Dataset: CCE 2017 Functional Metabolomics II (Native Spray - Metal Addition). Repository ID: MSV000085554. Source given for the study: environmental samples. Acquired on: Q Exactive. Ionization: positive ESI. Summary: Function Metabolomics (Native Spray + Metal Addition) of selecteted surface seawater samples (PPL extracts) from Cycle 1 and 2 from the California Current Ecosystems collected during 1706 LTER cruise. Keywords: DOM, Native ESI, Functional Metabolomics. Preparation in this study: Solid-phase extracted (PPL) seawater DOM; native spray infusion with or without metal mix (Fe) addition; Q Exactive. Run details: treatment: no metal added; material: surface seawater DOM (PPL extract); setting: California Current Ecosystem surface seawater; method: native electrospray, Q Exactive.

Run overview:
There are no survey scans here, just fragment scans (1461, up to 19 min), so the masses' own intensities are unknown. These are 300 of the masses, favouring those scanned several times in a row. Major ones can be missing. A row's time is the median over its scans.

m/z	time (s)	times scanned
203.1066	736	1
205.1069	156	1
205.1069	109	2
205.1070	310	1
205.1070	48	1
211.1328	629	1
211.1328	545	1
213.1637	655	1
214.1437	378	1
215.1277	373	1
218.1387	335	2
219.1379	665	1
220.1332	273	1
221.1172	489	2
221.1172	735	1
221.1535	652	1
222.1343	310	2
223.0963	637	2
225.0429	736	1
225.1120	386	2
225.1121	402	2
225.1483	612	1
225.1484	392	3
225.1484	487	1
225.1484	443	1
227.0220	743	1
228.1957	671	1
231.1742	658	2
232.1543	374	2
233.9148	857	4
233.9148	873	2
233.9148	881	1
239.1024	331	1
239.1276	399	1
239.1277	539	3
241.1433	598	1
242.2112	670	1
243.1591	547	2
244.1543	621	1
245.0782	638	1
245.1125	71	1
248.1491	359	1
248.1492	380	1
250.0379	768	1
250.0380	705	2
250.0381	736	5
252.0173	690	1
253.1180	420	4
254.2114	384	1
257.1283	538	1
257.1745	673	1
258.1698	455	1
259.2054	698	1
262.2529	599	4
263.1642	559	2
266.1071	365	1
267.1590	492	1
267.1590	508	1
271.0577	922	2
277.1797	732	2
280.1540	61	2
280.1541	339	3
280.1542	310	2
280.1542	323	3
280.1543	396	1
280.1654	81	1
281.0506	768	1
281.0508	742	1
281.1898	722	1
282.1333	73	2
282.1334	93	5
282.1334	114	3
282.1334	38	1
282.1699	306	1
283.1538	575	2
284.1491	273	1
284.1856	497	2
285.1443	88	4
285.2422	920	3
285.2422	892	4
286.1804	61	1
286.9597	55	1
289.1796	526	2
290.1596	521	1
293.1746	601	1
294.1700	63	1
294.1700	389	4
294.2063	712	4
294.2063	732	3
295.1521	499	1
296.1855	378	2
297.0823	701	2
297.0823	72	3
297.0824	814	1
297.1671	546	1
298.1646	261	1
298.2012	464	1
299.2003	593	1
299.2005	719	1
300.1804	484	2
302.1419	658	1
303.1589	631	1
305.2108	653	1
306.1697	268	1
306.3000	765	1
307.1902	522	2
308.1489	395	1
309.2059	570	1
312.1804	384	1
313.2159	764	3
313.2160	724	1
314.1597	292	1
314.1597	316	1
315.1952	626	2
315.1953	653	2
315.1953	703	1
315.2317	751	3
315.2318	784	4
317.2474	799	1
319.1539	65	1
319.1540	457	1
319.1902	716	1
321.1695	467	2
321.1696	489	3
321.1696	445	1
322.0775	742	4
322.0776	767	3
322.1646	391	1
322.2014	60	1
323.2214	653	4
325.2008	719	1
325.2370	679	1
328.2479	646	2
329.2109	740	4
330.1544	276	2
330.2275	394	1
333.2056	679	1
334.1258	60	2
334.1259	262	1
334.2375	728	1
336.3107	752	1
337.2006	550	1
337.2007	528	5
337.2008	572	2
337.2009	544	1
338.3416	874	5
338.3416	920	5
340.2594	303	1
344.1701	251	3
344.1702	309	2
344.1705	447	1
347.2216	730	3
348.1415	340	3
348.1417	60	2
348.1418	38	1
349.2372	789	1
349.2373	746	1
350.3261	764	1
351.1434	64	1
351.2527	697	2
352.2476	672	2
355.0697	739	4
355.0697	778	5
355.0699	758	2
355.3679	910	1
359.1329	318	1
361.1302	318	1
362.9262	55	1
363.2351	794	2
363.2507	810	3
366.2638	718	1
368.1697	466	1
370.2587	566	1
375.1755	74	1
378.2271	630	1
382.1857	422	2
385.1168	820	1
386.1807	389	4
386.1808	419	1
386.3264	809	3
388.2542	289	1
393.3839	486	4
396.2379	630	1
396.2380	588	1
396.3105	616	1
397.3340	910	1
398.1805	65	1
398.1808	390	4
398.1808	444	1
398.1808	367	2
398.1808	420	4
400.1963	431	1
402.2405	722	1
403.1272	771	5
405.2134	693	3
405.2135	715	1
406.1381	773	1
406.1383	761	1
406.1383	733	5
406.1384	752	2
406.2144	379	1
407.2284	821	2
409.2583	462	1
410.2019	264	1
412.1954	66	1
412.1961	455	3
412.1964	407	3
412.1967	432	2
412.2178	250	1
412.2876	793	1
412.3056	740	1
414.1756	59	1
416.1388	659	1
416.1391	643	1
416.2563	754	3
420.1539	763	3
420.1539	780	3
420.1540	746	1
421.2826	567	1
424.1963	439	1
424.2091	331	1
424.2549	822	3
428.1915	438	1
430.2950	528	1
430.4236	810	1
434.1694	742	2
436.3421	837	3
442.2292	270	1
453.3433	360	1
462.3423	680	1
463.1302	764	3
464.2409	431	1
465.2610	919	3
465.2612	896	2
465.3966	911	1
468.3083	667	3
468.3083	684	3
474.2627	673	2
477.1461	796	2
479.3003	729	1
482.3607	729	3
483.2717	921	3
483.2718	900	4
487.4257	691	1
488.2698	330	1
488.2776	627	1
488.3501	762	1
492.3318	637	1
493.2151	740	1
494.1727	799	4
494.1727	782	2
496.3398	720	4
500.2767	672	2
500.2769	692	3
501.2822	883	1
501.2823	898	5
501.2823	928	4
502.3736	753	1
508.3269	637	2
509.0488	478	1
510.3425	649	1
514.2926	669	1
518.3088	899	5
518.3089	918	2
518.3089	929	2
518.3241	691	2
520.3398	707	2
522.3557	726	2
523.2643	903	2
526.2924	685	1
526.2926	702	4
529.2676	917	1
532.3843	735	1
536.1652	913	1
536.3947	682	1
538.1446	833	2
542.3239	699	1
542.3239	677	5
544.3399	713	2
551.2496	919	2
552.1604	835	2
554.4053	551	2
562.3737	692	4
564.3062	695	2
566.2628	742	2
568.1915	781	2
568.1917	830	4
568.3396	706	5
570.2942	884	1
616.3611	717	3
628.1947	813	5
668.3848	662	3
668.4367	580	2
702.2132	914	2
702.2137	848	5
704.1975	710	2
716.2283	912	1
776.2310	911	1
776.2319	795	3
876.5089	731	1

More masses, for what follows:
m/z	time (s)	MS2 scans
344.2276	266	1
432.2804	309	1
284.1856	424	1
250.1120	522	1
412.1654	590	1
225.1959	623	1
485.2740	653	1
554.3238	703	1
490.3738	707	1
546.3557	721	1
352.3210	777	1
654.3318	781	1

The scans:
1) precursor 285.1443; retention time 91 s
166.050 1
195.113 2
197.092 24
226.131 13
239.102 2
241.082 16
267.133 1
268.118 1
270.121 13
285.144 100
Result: [M+H]+, C13H20N2O5, CC=CNC1=C(OC)C(=NCC(=O)O)CC(O)(CO)C1, Palythene [level 2] The spectrum does not separate it from CCC=NC1=C(OC)C(=NCC(=O)O)CC(O)(CO)C1.
Peak assignments: 195.113: C10H15N2O2+ loss of C3H6O3; 197.092: C9H13N2O3+ loss of C4H8O2; 226.131: C11H18N2O3+•; 241.082: C10H13N2O5+ loss of C3H8; 270.121: C12H18N2O5+•; 285.144: precursor

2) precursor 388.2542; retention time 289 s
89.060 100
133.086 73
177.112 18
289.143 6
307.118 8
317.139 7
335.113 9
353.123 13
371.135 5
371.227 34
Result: Likely Octaethylene glycol, OCCOCCOCCOCCOCCOCCOCCOCCO (C16H34O9, [M+NH4]+). Confidence 0.88.
Structure candidates for C16H34O9 [M+NH4]+, most likely first: Octaethylene glycol, OCCOCCOCCOCCOCCOCCOCCOCCO: 88%; none of these: 12%
Peak assignments: 89.060: C4H9O2+ (piece *CCOCCO); 177.112: C8H17O4+ (piece *CCOCCOCCOCCO)

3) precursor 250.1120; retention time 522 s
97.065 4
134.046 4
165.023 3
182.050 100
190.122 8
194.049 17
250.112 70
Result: Likely N-(3-methylbut-2-enyl)-2-methylsulfanyl-7H-purin-6-amine, CSc1nc(NCC=C(C)C)c2[nH]cnc2n1 (C11H15N5S, [M+H]+). Confidence 0.76.
Structure candidates for C11H15N5S [M+H]+, most likely first: N-(3-methylbut-2-enyl)-2-methylsulfanyl-7H-purin-6-amine, CSc1nc(NCC=C(C)C)c2[nH]cnc2n1: 76%; none of these: 24%
Peak assignments: 182.050: C6H8N5S+ (piece *Nc1nc(SC)nc2nc[nH]c12); 194.049: C7H8N5S+ (piece *CNc1nc(SC)nc2nc[nH]c12); 250.112: precursor

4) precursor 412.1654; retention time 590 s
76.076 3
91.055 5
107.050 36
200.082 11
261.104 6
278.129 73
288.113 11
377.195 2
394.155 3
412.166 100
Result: [M+H]+ of Coelenteramide (C25H21N3O3); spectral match. O=C(Cc1ccc(O)cc1)Nc1ncc(-c2ccc(O)cc2)nc1Cc1ccccc1.
Peak assignments: 91.055: C7H7+ benzyl/tropylium; 107.050: C7H7O+ hydroxybenzyl; 200.082: C11H10N3O+; 261.104: C17H13N2O+ (piece *c1ncc(-c2ccc(O)cc2)nc1Cc1ccccc1); 278.129: C17H16N3O+ (piece *Nc1ncc(-c2ccc(O)cc2)nc1Cc1ccccc1); 288.113: C18H14N3O+; 394.155: C25H20N3O2+ loss of H2O; 412.166: precursor

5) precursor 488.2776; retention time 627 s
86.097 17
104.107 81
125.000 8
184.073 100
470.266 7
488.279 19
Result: LPC 16:4, C24H42NO7P, [M+H]+; lysophosphatidylcholine by its class-specific fragments.
Peak assignments: 86.097: C5H12N+; 104.107: C5H14NO+; 125.000: C2H6O4P+; 184.073: C5H15NO4P+; 488.279: precursor

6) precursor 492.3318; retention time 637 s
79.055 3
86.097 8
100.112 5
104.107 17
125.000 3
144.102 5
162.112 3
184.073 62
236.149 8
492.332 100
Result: Lipid: LDGTS 18:5 (C28H45NO6, [M+H]+).
Peak assignments: 79.055: C6H7+; 100.112: C6H14N+; 144.102: C7H14NO2+; 162.112: C7H16NO3+; 236.149: C10H22NO5+; 492.332: precursor

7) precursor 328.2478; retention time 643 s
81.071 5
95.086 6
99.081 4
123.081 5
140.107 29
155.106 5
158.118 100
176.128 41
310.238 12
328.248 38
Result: [M+H]+ of C18H33NO4; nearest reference CC(C)CC1NC(=O)CCCCCCCC(C)OC(=O)CC1O, or a close isomer.
Peak assignments: 123.081: C8H11O+; 140.107: C8H14NO+; 158.118: C8H16NO2+; 176.128: C8H18NO3+; 310.238: C18H32NO3+ loss of H2O; 328.248: precursor

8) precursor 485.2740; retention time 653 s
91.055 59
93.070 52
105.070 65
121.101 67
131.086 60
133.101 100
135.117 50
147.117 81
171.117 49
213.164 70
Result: Tentatively the lipid MGMG 16:4 (C25H40O9, [M+H]+). Confidence 0.60.
Peak assignments: 91.055: C7H7+; 93.070: C7H9+; 105.070: C8H9+; 131.086: C10H11+; 135.117: C10H15+; 147.117: C11H15+; 171.117: C13H15+; 213.164: C16H21+

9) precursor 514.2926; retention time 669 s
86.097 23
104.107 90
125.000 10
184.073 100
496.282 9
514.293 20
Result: [M+H]+ of LPC 18:5, C26H44NO7P (rule-based lipid annotation).
Peak assignments: 86.097: C5H12N+; 104.107: C5H14NO+; 125.000: C2H6O4P+; 184.073: C5H15NO4P+; 496.282: C26H43NO6P+ loss of H2O; 514.293: precursor

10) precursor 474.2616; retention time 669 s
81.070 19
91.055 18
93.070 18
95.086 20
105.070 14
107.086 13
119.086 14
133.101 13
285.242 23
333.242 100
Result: [M+H]+ of LPE 18:4, C23H40NO7P (rule-based lipid annotation).
Peak assignments: 81.070: C6H9+; 91.055: C7H7+; 93.070: C7H9+; 95.086: C7H11+; 105.070: C8H9+; 107.086: C8H11+; 119.086: C9H11+; 285.242: C17H33O3+; 333.242: C21H33O3+

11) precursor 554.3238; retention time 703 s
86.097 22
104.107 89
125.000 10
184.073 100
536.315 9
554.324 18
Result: Lipid: LPC 21:6 (C29H48NO7P, [M+H]+).
Peak assignments: 86.097: C5H12N+; 104.107: C5H14NO+; 125.000: C2H6O4P+; 184.073: C5H15NO4P+; 536.315: C29H47NO6P+ loss of H2O; 554.324: precursor

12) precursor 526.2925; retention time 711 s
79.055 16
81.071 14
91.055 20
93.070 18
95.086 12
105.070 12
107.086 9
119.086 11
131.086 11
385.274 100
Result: Lipid: LPE 22:6 (C27H44NO7P, [M+H]+).
Peak assignments: 79.055: C6H7+; 81.071: C6H9+; 91.055: C7H7+; 93.070: C7H9+; 95.086: C7H11+; 105.070: C8H9+; 107.086: C8H11+; 119.086: C9H11+; 131.086: C10H11+; 385.274: C25H37O3+

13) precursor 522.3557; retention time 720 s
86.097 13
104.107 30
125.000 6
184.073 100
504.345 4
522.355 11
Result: Level 3: LPC 18:1 | C26H52NO7P | [M+H]+.
Peak assignments: 86.097: C5H12N+; 104.107: C5H14NO+; 125.000: C2H6O4P+; 184.073: C5H15NO4P+; 504.345: C26H51NO6P+ loss of H2O; 522.355: precursor

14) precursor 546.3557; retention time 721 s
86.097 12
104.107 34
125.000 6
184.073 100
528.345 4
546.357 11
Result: [M+H]+ of LPC 20:3, C28H52NO7P (rule-based lipid annotation). The chain is known only by its carbons and double bonds.
Peak assignments: 86.097: C5H12N+; 104.107: C5H14NO+; 125.000: C2H6O4P+; 184.073: C5H15NO4P+; 528.345: C28H51NO6P+ loss of H2O; 546.357: precursor

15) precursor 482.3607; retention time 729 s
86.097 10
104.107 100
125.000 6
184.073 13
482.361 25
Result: Probably LPC O-16:0, C24H52NO6P, as [M+H]+. Confidence 0.84.
Peak assignments: 86.097: C5H12N+; 104.107: C5H14NO+; 125.000: C2H6O4P+; 184.073: C5H15NO4P+; 482.361: precursor

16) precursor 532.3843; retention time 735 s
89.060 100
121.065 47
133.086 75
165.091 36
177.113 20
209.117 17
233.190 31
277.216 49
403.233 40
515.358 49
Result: Likely CC(C)(C)CC(C)(C)c1ccc(OCCOCCOCCOCCOCCOCCOCCO)cc1 (C28H50O8, [M+NH4]+). Confidence 0.78.
Structure candidates for C28H50O8 [M+NH4]+, most likely first: CC(C)(C)CC(C)(C)c1ccc(OCCOCCOCCOCCOCCOCCOCCO)cc1: 78%; none of these: 22%
Peak assignments: 121.065: C8H9O+; 165.091: C10H13O2+; 209.117: C12H17O3+; 233.190: C16H25O+ (piece *CCOc1ccc(C(C)(C)CC(C)(C)C)cc1); 277.216: C18H29O2+ (piece *CCOCCOc1ccc(C(C)(C)CC(C)(C)C)cc1); 403.233: C20H35O8+ (piece *c1ccc(OCCOCCOCCOCCOCCOCCOCCO)cc1); 515.358: C28H51O8+ loss of NH3

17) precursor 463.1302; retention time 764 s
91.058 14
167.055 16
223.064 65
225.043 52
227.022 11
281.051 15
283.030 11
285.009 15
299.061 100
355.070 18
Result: C23H25F3N2O5S, [M+H-2H2O]+, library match (level 2). SMILES c1cc2c(c(S(=O)(=O)N3C(C)CN(c4ccc(OC(F)(F)F)cc4)CC3C)c1)CC(C(=O)O)C2.
Peak assignments: 91.058: C4H11S+; 281.051: C16H11NO2S+•; 283.030: C15H9NO3S+•; 299.061: C16H13NO3S+•; 355.070: C19H10F3N2O2+

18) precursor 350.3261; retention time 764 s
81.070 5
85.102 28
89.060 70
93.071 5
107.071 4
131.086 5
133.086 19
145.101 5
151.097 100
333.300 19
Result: [M+NH4]+ of C19H40O4; a weak lead is 2-[2-(2-tridecoxyethoxy)ethoxy]ethanol, CCCCCCCCCCCCCOCCOCCOCCO or something close to it. Confidence 0.54.
Peak assignments: 81.070: C6H9+; 85.102: C6H13+; 93.071: C7H9+; 151.097: C6H15O4+; 333.300: C19H41O4+ loss of NH3

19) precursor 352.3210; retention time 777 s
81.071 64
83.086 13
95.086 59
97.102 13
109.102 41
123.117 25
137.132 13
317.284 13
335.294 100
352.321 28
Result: Tentatively the lipid FA 22:3 (C22H38O2, [M+NH4]+). Confidence 0.55.
Peak assignments: 81.071: C6H9+; 83.086: C6H11+; 95.086: C7H11+; 97.102: C7H13+; 109.102: C8H13+; 123.117: C9H15+; 137.132: C10H17+; 335.294: C22H39O2+ loss of NH3; 352.321: precursor

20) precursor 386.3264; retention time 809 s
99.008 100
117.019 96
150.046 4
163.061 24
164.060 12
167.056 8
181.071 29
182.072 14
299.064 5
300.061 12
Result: [M+NH4]+ of C22H40O4; a weak lead is Octadecyl fumarate, CCCCCCCCCCCCCCCCCCOC(=O)C=CC(=O)O or something close to it. Confidence 0.56.
Peak assignments: 99.008: C4H3O3+; 117.019: C4H5O4+

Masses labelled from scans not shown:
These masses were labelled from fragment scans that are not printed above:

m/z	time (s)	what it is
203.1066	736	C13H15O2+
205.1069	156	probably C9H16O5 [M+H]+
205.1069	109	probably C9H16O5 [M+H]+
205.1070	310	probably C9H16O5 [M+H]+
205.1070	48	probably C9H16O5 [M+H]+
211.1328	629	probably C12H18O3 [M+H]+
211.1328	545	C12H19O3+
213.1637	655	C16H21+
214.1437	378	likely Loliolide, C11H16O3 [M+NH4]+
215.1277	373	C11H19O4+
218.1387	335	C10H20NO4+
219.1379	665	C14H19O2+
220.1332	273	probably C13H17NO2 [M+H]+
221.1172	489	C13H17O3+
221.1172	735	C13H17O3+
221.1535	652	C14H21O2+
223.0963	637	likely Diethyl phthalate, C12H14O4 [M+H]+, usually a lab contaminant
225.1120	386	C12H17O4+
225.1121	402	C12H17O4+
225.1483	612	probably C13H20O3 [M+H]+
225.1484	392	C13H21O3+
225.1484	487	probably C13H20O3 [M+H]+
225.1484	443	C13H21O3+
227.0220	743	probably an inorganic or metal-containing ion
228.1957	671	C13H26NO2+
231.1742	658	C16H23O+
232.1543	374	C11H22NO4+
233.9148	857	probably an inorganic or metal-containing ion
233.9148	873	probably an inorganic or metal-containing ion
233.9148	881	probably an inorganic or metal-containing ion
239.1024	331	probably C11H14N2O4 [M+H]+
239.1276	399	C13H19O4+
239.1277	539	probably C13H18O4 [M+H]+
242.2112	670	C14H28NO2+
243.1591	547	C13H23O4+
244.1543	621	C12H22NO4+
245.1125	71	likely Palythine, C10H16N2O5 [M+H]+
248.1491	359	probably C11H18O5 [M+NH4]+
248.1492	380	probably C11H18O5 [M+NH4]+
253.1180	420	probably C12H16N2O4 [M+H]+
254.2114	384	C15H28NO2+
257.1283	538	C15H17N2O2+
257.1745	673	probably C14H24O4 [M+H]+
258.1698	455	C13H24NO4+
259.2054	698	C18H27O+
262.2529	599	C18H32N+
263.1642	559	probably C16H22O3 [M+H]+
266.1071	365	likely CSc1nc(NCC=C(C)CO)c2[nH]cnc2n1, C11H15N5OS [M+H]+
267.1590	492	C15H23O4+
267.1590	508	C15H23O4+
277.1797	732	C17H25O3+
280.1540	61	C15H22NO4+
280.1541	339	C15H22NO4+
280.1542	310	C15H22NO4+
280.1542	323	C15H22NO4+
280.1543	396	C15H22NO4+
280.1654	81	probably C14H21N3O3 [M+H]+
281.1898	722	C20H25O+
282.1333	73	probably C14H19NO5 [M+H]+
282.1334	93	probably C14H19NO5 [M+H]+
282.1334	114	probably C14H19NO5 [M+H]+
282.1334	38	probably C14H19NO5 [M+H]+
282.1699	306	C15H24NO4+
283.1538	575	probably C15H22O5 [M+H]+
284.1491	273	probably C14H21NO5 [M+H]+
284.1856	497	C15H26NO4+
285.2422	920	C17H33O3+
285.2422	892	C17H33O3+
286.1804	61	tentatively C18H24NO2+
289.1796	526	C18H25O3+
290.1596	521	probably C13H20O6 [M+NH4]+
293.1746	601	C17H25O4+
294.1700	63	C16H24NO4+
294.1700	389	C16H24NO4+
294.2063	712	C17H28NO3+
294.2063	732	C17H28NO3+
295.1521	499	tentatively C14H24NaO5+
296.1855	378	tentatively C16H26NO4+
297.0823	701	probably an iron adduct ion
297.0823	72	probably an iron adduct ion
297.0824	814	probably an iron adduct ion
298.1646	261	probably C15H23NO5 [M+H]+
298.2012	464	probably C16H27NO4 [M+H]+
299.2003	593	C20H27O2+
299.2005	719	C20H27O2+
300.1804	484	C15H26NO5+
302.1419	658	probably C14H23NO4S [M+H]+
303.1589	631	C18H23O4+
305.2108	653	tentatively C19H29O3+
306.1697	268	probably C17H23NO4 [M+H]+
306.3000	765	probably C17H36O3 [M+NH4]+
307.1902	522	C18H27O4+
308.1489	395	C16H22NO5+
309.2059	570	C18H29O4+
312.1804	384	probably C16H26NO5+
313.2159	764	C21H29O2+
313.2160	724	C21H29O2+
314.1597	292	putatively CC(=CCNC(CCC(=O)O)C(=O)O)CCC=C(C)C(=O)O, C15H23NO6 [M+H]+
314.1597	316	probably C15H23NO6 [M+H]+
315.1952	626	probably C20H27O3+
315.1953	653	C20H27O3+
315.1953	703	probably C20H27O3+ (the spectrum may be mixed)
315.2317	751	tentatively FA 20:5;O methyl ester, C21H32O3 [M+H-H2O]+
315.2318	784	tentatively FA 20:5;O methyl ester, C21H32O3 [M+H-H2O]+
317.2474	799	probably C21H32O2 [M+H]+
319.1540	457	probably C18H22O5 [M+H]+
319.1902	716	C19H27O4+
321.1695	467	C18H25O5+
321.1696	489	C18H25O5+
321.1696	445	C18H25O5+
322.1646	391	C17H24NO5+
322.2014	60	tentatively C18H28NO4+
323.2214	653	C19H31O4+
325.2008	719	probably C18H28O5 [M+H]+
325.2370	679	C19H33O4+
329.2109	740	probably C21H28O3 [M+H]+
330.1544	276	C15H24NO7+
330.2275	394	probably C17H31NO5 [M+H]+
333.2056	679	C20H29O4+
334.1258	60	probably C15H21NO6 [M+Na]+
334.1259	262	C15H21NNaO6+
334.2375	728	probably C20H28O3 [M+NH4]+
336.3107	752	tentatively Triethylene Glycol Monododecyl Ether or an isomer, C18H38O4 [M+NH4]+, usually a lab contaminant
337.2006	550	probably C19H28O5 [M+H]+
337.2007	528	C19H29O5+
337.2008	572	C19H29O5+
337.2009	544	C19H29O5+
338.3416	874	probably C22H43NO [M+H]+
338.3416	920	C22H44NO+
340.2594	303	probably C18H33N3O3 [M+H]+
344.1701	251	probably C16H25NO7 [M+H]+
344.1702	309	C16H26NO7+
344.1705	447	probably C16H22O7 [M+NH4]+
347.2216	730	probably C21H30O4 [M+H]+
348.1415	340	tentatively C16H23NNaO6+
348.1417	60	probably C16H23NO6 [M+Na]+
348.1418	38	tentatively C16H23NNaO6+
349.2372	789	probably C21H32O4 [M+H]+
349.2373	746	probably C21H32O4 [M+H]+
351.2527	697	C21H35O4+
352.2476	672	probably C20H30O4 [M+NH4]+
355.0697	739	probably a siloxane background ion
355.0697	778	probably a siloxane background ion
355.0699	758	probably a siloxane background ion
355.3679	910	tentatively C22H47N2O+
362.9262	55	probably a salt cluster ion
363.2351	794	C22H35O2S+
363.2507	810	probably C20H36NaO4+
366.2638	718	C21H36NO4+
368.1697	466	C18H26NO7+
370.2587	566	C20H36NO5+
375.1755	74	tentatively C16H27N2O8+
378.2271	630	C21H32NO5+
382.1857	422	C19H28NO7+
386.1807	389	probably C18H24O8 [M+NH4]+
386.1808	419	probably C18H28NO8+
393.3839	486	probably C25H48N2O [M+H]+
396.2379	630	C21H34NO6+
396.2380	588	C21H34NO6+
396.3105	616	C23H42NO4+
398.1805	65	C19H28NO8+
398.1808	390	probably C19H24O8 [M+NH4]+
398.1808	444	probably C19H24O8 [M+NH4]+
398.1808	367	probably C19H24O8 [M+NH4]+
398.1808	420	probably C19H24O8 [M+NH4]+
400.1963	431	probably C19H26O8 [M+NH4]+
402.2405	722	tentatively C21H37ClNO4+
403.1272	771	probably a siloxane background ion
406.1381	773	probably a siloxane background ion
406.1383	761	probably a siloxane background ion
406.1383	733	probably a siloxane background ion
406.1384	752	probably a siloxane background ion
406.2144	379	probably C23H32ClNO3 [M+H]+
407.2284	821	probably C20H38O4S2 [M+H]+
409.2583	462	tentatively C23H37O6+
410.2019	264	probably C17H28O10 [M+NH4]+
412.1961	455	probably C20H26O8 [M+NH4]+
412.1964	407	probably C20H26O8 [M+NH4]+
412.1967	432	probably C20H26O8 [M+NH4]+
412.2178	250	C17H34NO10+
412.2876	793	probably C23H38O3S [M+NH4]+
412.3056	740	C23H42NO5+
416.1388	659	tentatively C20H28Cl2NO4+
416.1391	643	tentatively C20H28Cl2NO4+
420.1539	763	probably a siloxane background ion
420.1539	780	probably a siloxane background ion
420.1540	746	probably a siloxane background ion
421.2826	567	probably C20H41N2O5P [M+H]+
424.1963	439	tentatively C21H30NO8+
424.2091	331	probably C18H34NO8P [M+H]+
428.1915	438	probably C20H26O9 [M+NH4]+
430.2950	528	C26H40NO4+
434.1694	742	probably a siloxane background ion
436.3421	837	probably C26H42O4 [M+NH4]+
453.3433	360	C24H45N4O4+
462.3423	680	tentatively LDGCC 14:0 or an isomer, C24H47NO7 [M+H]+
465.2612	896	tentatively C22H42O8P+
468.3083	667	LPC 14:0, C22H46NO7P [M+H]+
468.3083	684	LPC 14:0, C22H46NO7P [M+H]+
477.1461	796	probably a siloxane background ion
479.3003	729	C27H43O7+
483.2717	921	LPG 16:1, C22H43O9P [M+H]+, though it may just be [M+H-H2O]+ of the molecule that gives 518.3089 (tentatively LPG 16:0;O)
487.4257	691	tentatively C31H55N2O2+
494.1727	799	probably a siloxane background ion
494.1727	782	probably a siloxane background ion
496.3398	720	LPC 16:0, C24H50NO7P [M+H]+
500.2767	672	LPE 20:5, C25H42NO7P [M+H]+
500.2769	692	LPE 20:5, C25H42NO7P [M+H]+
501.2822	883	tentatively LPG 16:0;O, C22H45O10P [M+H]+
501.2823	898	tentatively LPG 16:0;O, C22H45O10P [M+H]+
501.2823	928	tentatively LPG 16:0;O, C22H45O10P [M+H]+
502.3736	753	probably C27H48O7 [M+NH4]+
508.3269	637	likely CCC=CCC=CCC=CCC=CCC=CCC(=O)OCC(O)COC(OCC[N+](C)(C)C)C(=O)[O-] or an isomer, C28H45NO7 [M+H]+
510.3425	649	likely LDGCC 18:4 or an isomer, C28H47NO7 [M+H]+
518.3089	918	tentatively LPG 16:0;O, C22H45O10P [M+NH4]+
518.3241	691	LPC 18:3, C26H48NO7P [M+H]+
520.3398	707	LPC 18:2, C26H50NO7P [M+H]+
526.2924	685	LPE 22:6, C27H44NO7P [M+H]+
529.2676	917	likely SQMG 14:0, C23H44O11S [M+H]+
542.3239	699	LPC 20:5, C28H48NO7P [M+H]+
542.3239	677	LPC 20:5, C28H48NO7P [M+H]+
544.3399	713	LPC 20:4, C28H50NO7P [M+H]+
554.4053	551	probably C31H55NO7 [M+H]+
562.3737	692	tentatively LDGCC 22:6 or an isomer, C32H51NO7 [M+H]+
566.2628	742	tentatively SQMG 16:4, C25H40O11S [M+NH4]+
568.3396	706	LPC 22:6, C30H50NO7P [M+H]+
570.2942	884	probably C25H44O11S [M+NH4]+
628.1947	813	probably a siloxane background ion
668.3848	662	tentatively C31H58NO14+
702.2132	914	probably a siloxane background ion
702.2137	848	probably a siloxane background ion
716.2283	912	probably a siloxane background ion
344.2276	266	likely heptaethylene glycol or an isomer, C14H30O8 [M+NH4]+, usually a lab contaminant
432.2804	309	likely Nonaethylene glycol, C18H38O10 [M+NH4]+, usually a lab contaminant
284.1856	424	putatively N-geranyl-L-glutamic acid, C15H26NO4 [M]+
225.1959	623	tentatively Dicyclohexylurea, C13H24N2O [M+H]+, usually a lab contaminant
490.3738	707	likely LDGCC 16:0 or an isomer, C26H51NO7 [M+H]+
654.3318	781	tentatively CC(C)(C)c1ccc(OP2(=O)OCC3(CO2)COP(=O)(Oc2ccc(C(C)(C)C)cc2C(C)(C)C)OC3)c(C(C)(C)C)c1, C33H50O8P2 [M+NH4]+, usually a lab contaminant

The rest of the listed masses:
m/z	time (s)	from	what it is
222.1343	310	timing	probably [M+NH4]+ of the molecule that gives 205.1070 (C9H16O5)
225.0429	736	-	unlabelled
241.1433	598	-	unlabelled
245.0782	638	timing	probably [M+Na]+ of the molecule that gives 223.0963 (likely Diethyl phthalate), usually a lab contaminant
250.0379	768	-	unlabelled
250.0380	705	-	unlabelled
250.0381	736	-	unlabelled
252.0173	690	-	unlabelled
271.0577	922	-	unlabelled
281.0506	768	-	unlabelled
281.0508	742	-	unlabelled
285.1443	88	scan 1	putatively Palythene or an isomer, C13H20N2O5 [M+H]+
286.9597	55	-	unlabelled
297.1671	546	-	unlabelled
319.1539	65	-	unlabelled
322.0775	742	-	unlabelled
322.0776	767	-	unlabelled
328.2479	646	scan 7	tentatively CC(C)CC1NC(=O)CCCCCCCC(C)OC(=O)CC1O or an isomer, C18H33NO4 [M+H]+
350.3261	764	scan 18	tentatively 2-[2-(2-tridecoxyethoxy)ethoxy]ethanol or an isomer, C19H40O4 [M+NH4]+, usually a lab contaminant
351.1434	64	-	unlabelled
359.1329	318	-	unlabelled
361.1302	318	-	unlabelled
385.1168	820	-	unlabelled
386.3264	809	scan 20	tentatively Octadecyl fumarate or an isomer, C22H40O4 [M+NH4]+, usually a lab contaminant
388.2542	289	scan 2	likely Octaethylene glycol, C16H34O9 [M+NH4]+, usually a lab contaminant
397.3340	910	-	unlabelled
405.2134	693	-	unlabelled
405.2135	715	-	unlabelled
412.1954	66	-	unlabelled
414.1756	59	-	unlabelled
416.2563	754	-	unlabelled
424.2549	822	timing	probably [M+NH4]+ of the molecule that gives 407.2284 (C20H38O4S2)
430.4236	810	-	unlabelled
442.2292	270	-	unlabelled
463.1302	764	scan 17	putatively CC1CN(c2ccc(OC(F)(F)F)cc2)CC(C)N1S(=O)(=O)c1cccc2c1CC(C(=O)O)C2, C23H25F3N2O5S [M+H-2H2O]+
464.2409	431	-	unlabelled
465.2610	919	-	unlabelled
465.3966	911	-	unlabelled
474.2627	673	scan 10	LPE 18:4, C23H40NO7P [M+H]+
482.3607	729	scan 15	likely LPC O-16:0, C24H52NO6P [M+H]+
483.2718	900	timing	probably [M+H-H2O]+ of the molecule that gives 501.2823 (tentatively LPG 16:0;O)
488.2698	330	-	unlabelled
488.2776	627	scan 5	LPC 16:4, C24H42NO7P [M+H]+
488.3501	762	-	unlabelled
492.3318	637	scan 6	LDGTS 18:5, C28H45NO6 [M+H]+
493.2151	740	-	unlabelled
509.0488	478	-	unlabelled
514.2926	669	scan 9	LPC 18:5, C26H44NO7P [M+H]+
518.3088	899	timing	probably [M+NH4]+ of the molecule that gives 501.2823 (tentatively LPG 16:0;O)
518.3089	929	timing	probably [M+NH4]+ of the molecule that gives 501.2823 (tentatively LPG 16:0;O)
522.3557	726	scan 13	LPC 18:1, C26H52NO7P [M+H]+
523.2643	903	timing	probably [M+Na]+ of the molecule that gives 501.2823 (tentatively LPG 16:0;O)
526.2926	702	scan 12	LPE 22:6, C27H44NO7P [M+H]+
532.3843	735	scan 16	likely CC(C)(C)CC(C)(C)c1ccc(OCCOCCOCCOCCOCCOCCOCCO)cc1, C28H50O8 [M+NH4]+, usually a lab contaminant
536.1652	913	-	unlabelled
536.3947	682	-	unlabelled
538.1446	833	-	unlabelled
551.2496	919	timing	probably [M+Na]+ of the molecule that gives 529.2676 (likely SQMG 14:0)
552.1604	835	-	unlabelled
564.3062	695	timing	probably [M+Na]+ of the molecule that gives 542.3239 (LPC 20:5)
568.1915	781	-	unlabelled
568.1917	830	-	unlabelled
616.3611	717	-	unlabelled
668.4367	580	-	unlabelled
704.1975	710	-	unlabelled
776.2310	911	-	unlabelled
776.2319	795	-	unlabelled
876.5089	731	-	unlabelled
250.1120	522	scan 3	likely N-(3-methylbut-2-enyl)-2-methylsulfanyl-7H-purin-6-amine, C11H15N5S [M+H]+
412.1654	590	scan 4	putatively Coelenteramide, C25H21N3O3 [M+H]+
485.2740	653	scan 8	tentatively MGMG 16:4, C25H40O9 [M+H]+
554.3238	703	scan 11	LPC 21:6, C29H48NO7P [M+H]+
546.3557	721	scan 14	LPC 20:3, C28H52NO7P [M+H]+
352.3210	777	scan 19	tentatively FA 22:3, C22H38O2 [M+NH4]+

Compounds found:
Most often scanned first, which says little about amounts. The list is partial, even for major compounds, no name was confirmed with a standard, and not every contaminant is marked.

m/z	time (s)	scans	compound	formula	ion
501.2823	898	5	tentatively LPG 16:0;O	C22H45O10P	[M+H]+
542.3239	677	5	LPC 20:5	C28H48NO7P	[M+H]+
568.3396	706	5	LPC 22:6	C30H50NO7P	[M+H]+
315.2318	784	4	tentatively FA 20:5;O methyl ester	C21H32O3	[M+H-H2O]+
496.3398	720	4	LPC 16:0	C24H50NO7P	[M+H]+
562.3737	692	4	tentatively LDGCC 22:6 or an isomer	C32H51NO7	[M+H]+
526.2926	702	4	LPE 22:6	C27H44NO7P	[M+H]+
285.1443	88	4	putatively Palythene or an isomer	C13H20N2O5	[M+H]+
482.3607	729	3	likely LPC O-16:0	C24H52NO6P	[M+H]+
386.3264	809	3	tentatively Octadecyl fumarate or an isomer, usually a lab contaminant	C22H40O4	[M+NH4]+
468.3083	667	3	LPC 14:0	C22H46NO7P	[M+H]+
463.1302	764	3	putatively CC1CN(c2ccc(OC(F)(F)F)cc2)CC(C)N1S(=O)(=O)c1cccc2c1CC(C(=O)O)C2	C23H25F3N2O5S	[M+H-2H2O]+
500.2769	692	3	LPE 20:5	C25H42NO7P	[M+H]+
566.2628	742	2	tentatively SQMG 16:4	C25H40O11S	[M+NH4]+
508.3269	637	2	likely CCC=CCC=CCC=CCC=CCC=CCC(=O)OCC(O)COC(OCC[N+](C)(C)C)C(=O)[O-] or an isomer	C28H45NO7	[M+H]+
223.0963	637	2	likely Diethyl phthalate, usually a lab contaminant	C12H14O4	[M+H]+
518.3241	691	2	LPC 18:3	C26H48NO7P	[M+H]+
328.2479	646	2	tentatively CC(C)CC1NC(=O)CCCCCCCC(C)OC(=O)CC1O or an isomer	C18H33NO4	[M+H]+
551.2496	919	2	likely SQMG 14:0	C23H44O11S	probably [M+Na]+
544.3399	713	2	LPC 20:4	C28H50NO7P	[M+H]+
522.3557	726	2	LPC 18:1	C26H52NO7P	[M+H]+
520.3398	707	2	LPC 18:2	C26H50NO7P	[M+H]+
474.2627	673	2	LPE 18:4	C23H40NO7P	[M+H]+
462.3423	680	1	tentatively LDGCC 14:0 or an isomer	C24H47NO7	[M+H]+
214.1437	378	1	likely Loliolide	C11H16O3	[M+NH4]+
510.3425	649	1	likely LDGCC 18:4 or an isomer	C28H47NO7	[M+H]+
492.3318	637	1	LDGTS 18:5	C28H45NO6	[M+H]+
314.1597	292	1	putatively CC(=CCNC(CCC(=O)O)C(=O)O)CCC=C(C)C(=O)O	C15H23NO6	[M+H]+
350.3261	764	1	tentatively 2-[2-(2-tridecoxyethoxy)ethoxy]ethanol or an isomer, usually a lab contaminant	C19H40O4	[M+NH4]+
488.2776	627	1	LPC 16:4	C24H42NO7P	[M+H]+
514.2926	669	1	LPC 18:5	C26H44NO7P	[M+H]+
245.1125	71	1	likely Palythine	C10H16N2O5	[M+H]+
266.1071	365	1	likely CSc1nc(NCC=C(C)CO)c2[nH]cnc2n1	C11H15N5OS	[M+H]+
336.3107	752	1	tentatively Triethylene Glycol Monododecyl Ether or an isomer, usually a lab contaminant	C18H38O4	[M+NH4]+
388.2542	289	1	likely Octaethylene glycol, usually a lab contaminant	C16H34O9	[M+NH4]+
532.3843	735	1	likely CC(C)(C)CC(C)(C)c1ccc(OCCOCCOCCOCCOCCOCCOCCO)cc1, usually a lab contaminant	C28H50O8	[M+NH4]+
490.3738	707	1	likely LDGCC 16:0 or an isomer	C26H51NO7	[M+H]+
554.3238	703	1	LPC 21:6	C29H48NO7P	[M+H]+
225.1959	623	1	tentatively Dicyclohexylurea, usually a lab contaminant	C13H24N2O	[M+H]+
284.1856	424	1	putatively N-geranyl-L-glutamic acid	C15H26NO4	[M]+
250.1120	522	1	likely N-(3-methylbut-2-enyl)-2-methylsulfanyl-7H-purin-6-amine	C11H15N5S	[M+H]+
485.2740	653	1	tentatively MGMG 16:4	C25H40O9	[M+H]+
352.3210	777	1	tentatively FA 22:3	C22H38O2	[M+NH4]+
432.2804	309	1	likely Nonaethylene glycol, usually a lab contaminant	C18H38O10	[M+NH4]+
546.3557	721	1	LPC 20:3	C28H52NO7P	[M+H]+
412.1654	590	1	putatively Coelenteramide	C25H21N3O3	[M+H]+
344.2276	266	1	likely heptaethylene glycol or an isomer, usually a lab contaminant	C14H30O8	[M+NH4]+
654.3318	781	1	tentatively CC(C)(C)c1ccc(OP2(=O)OCC3(CO2)COP(=O)(Oc2ccc(C(C)(C)C)cc2C(C)(C)C)OC3)c(C(C)(C)C)c1, usually a lab contaminant	C33H50O8P2	[M+NH4]+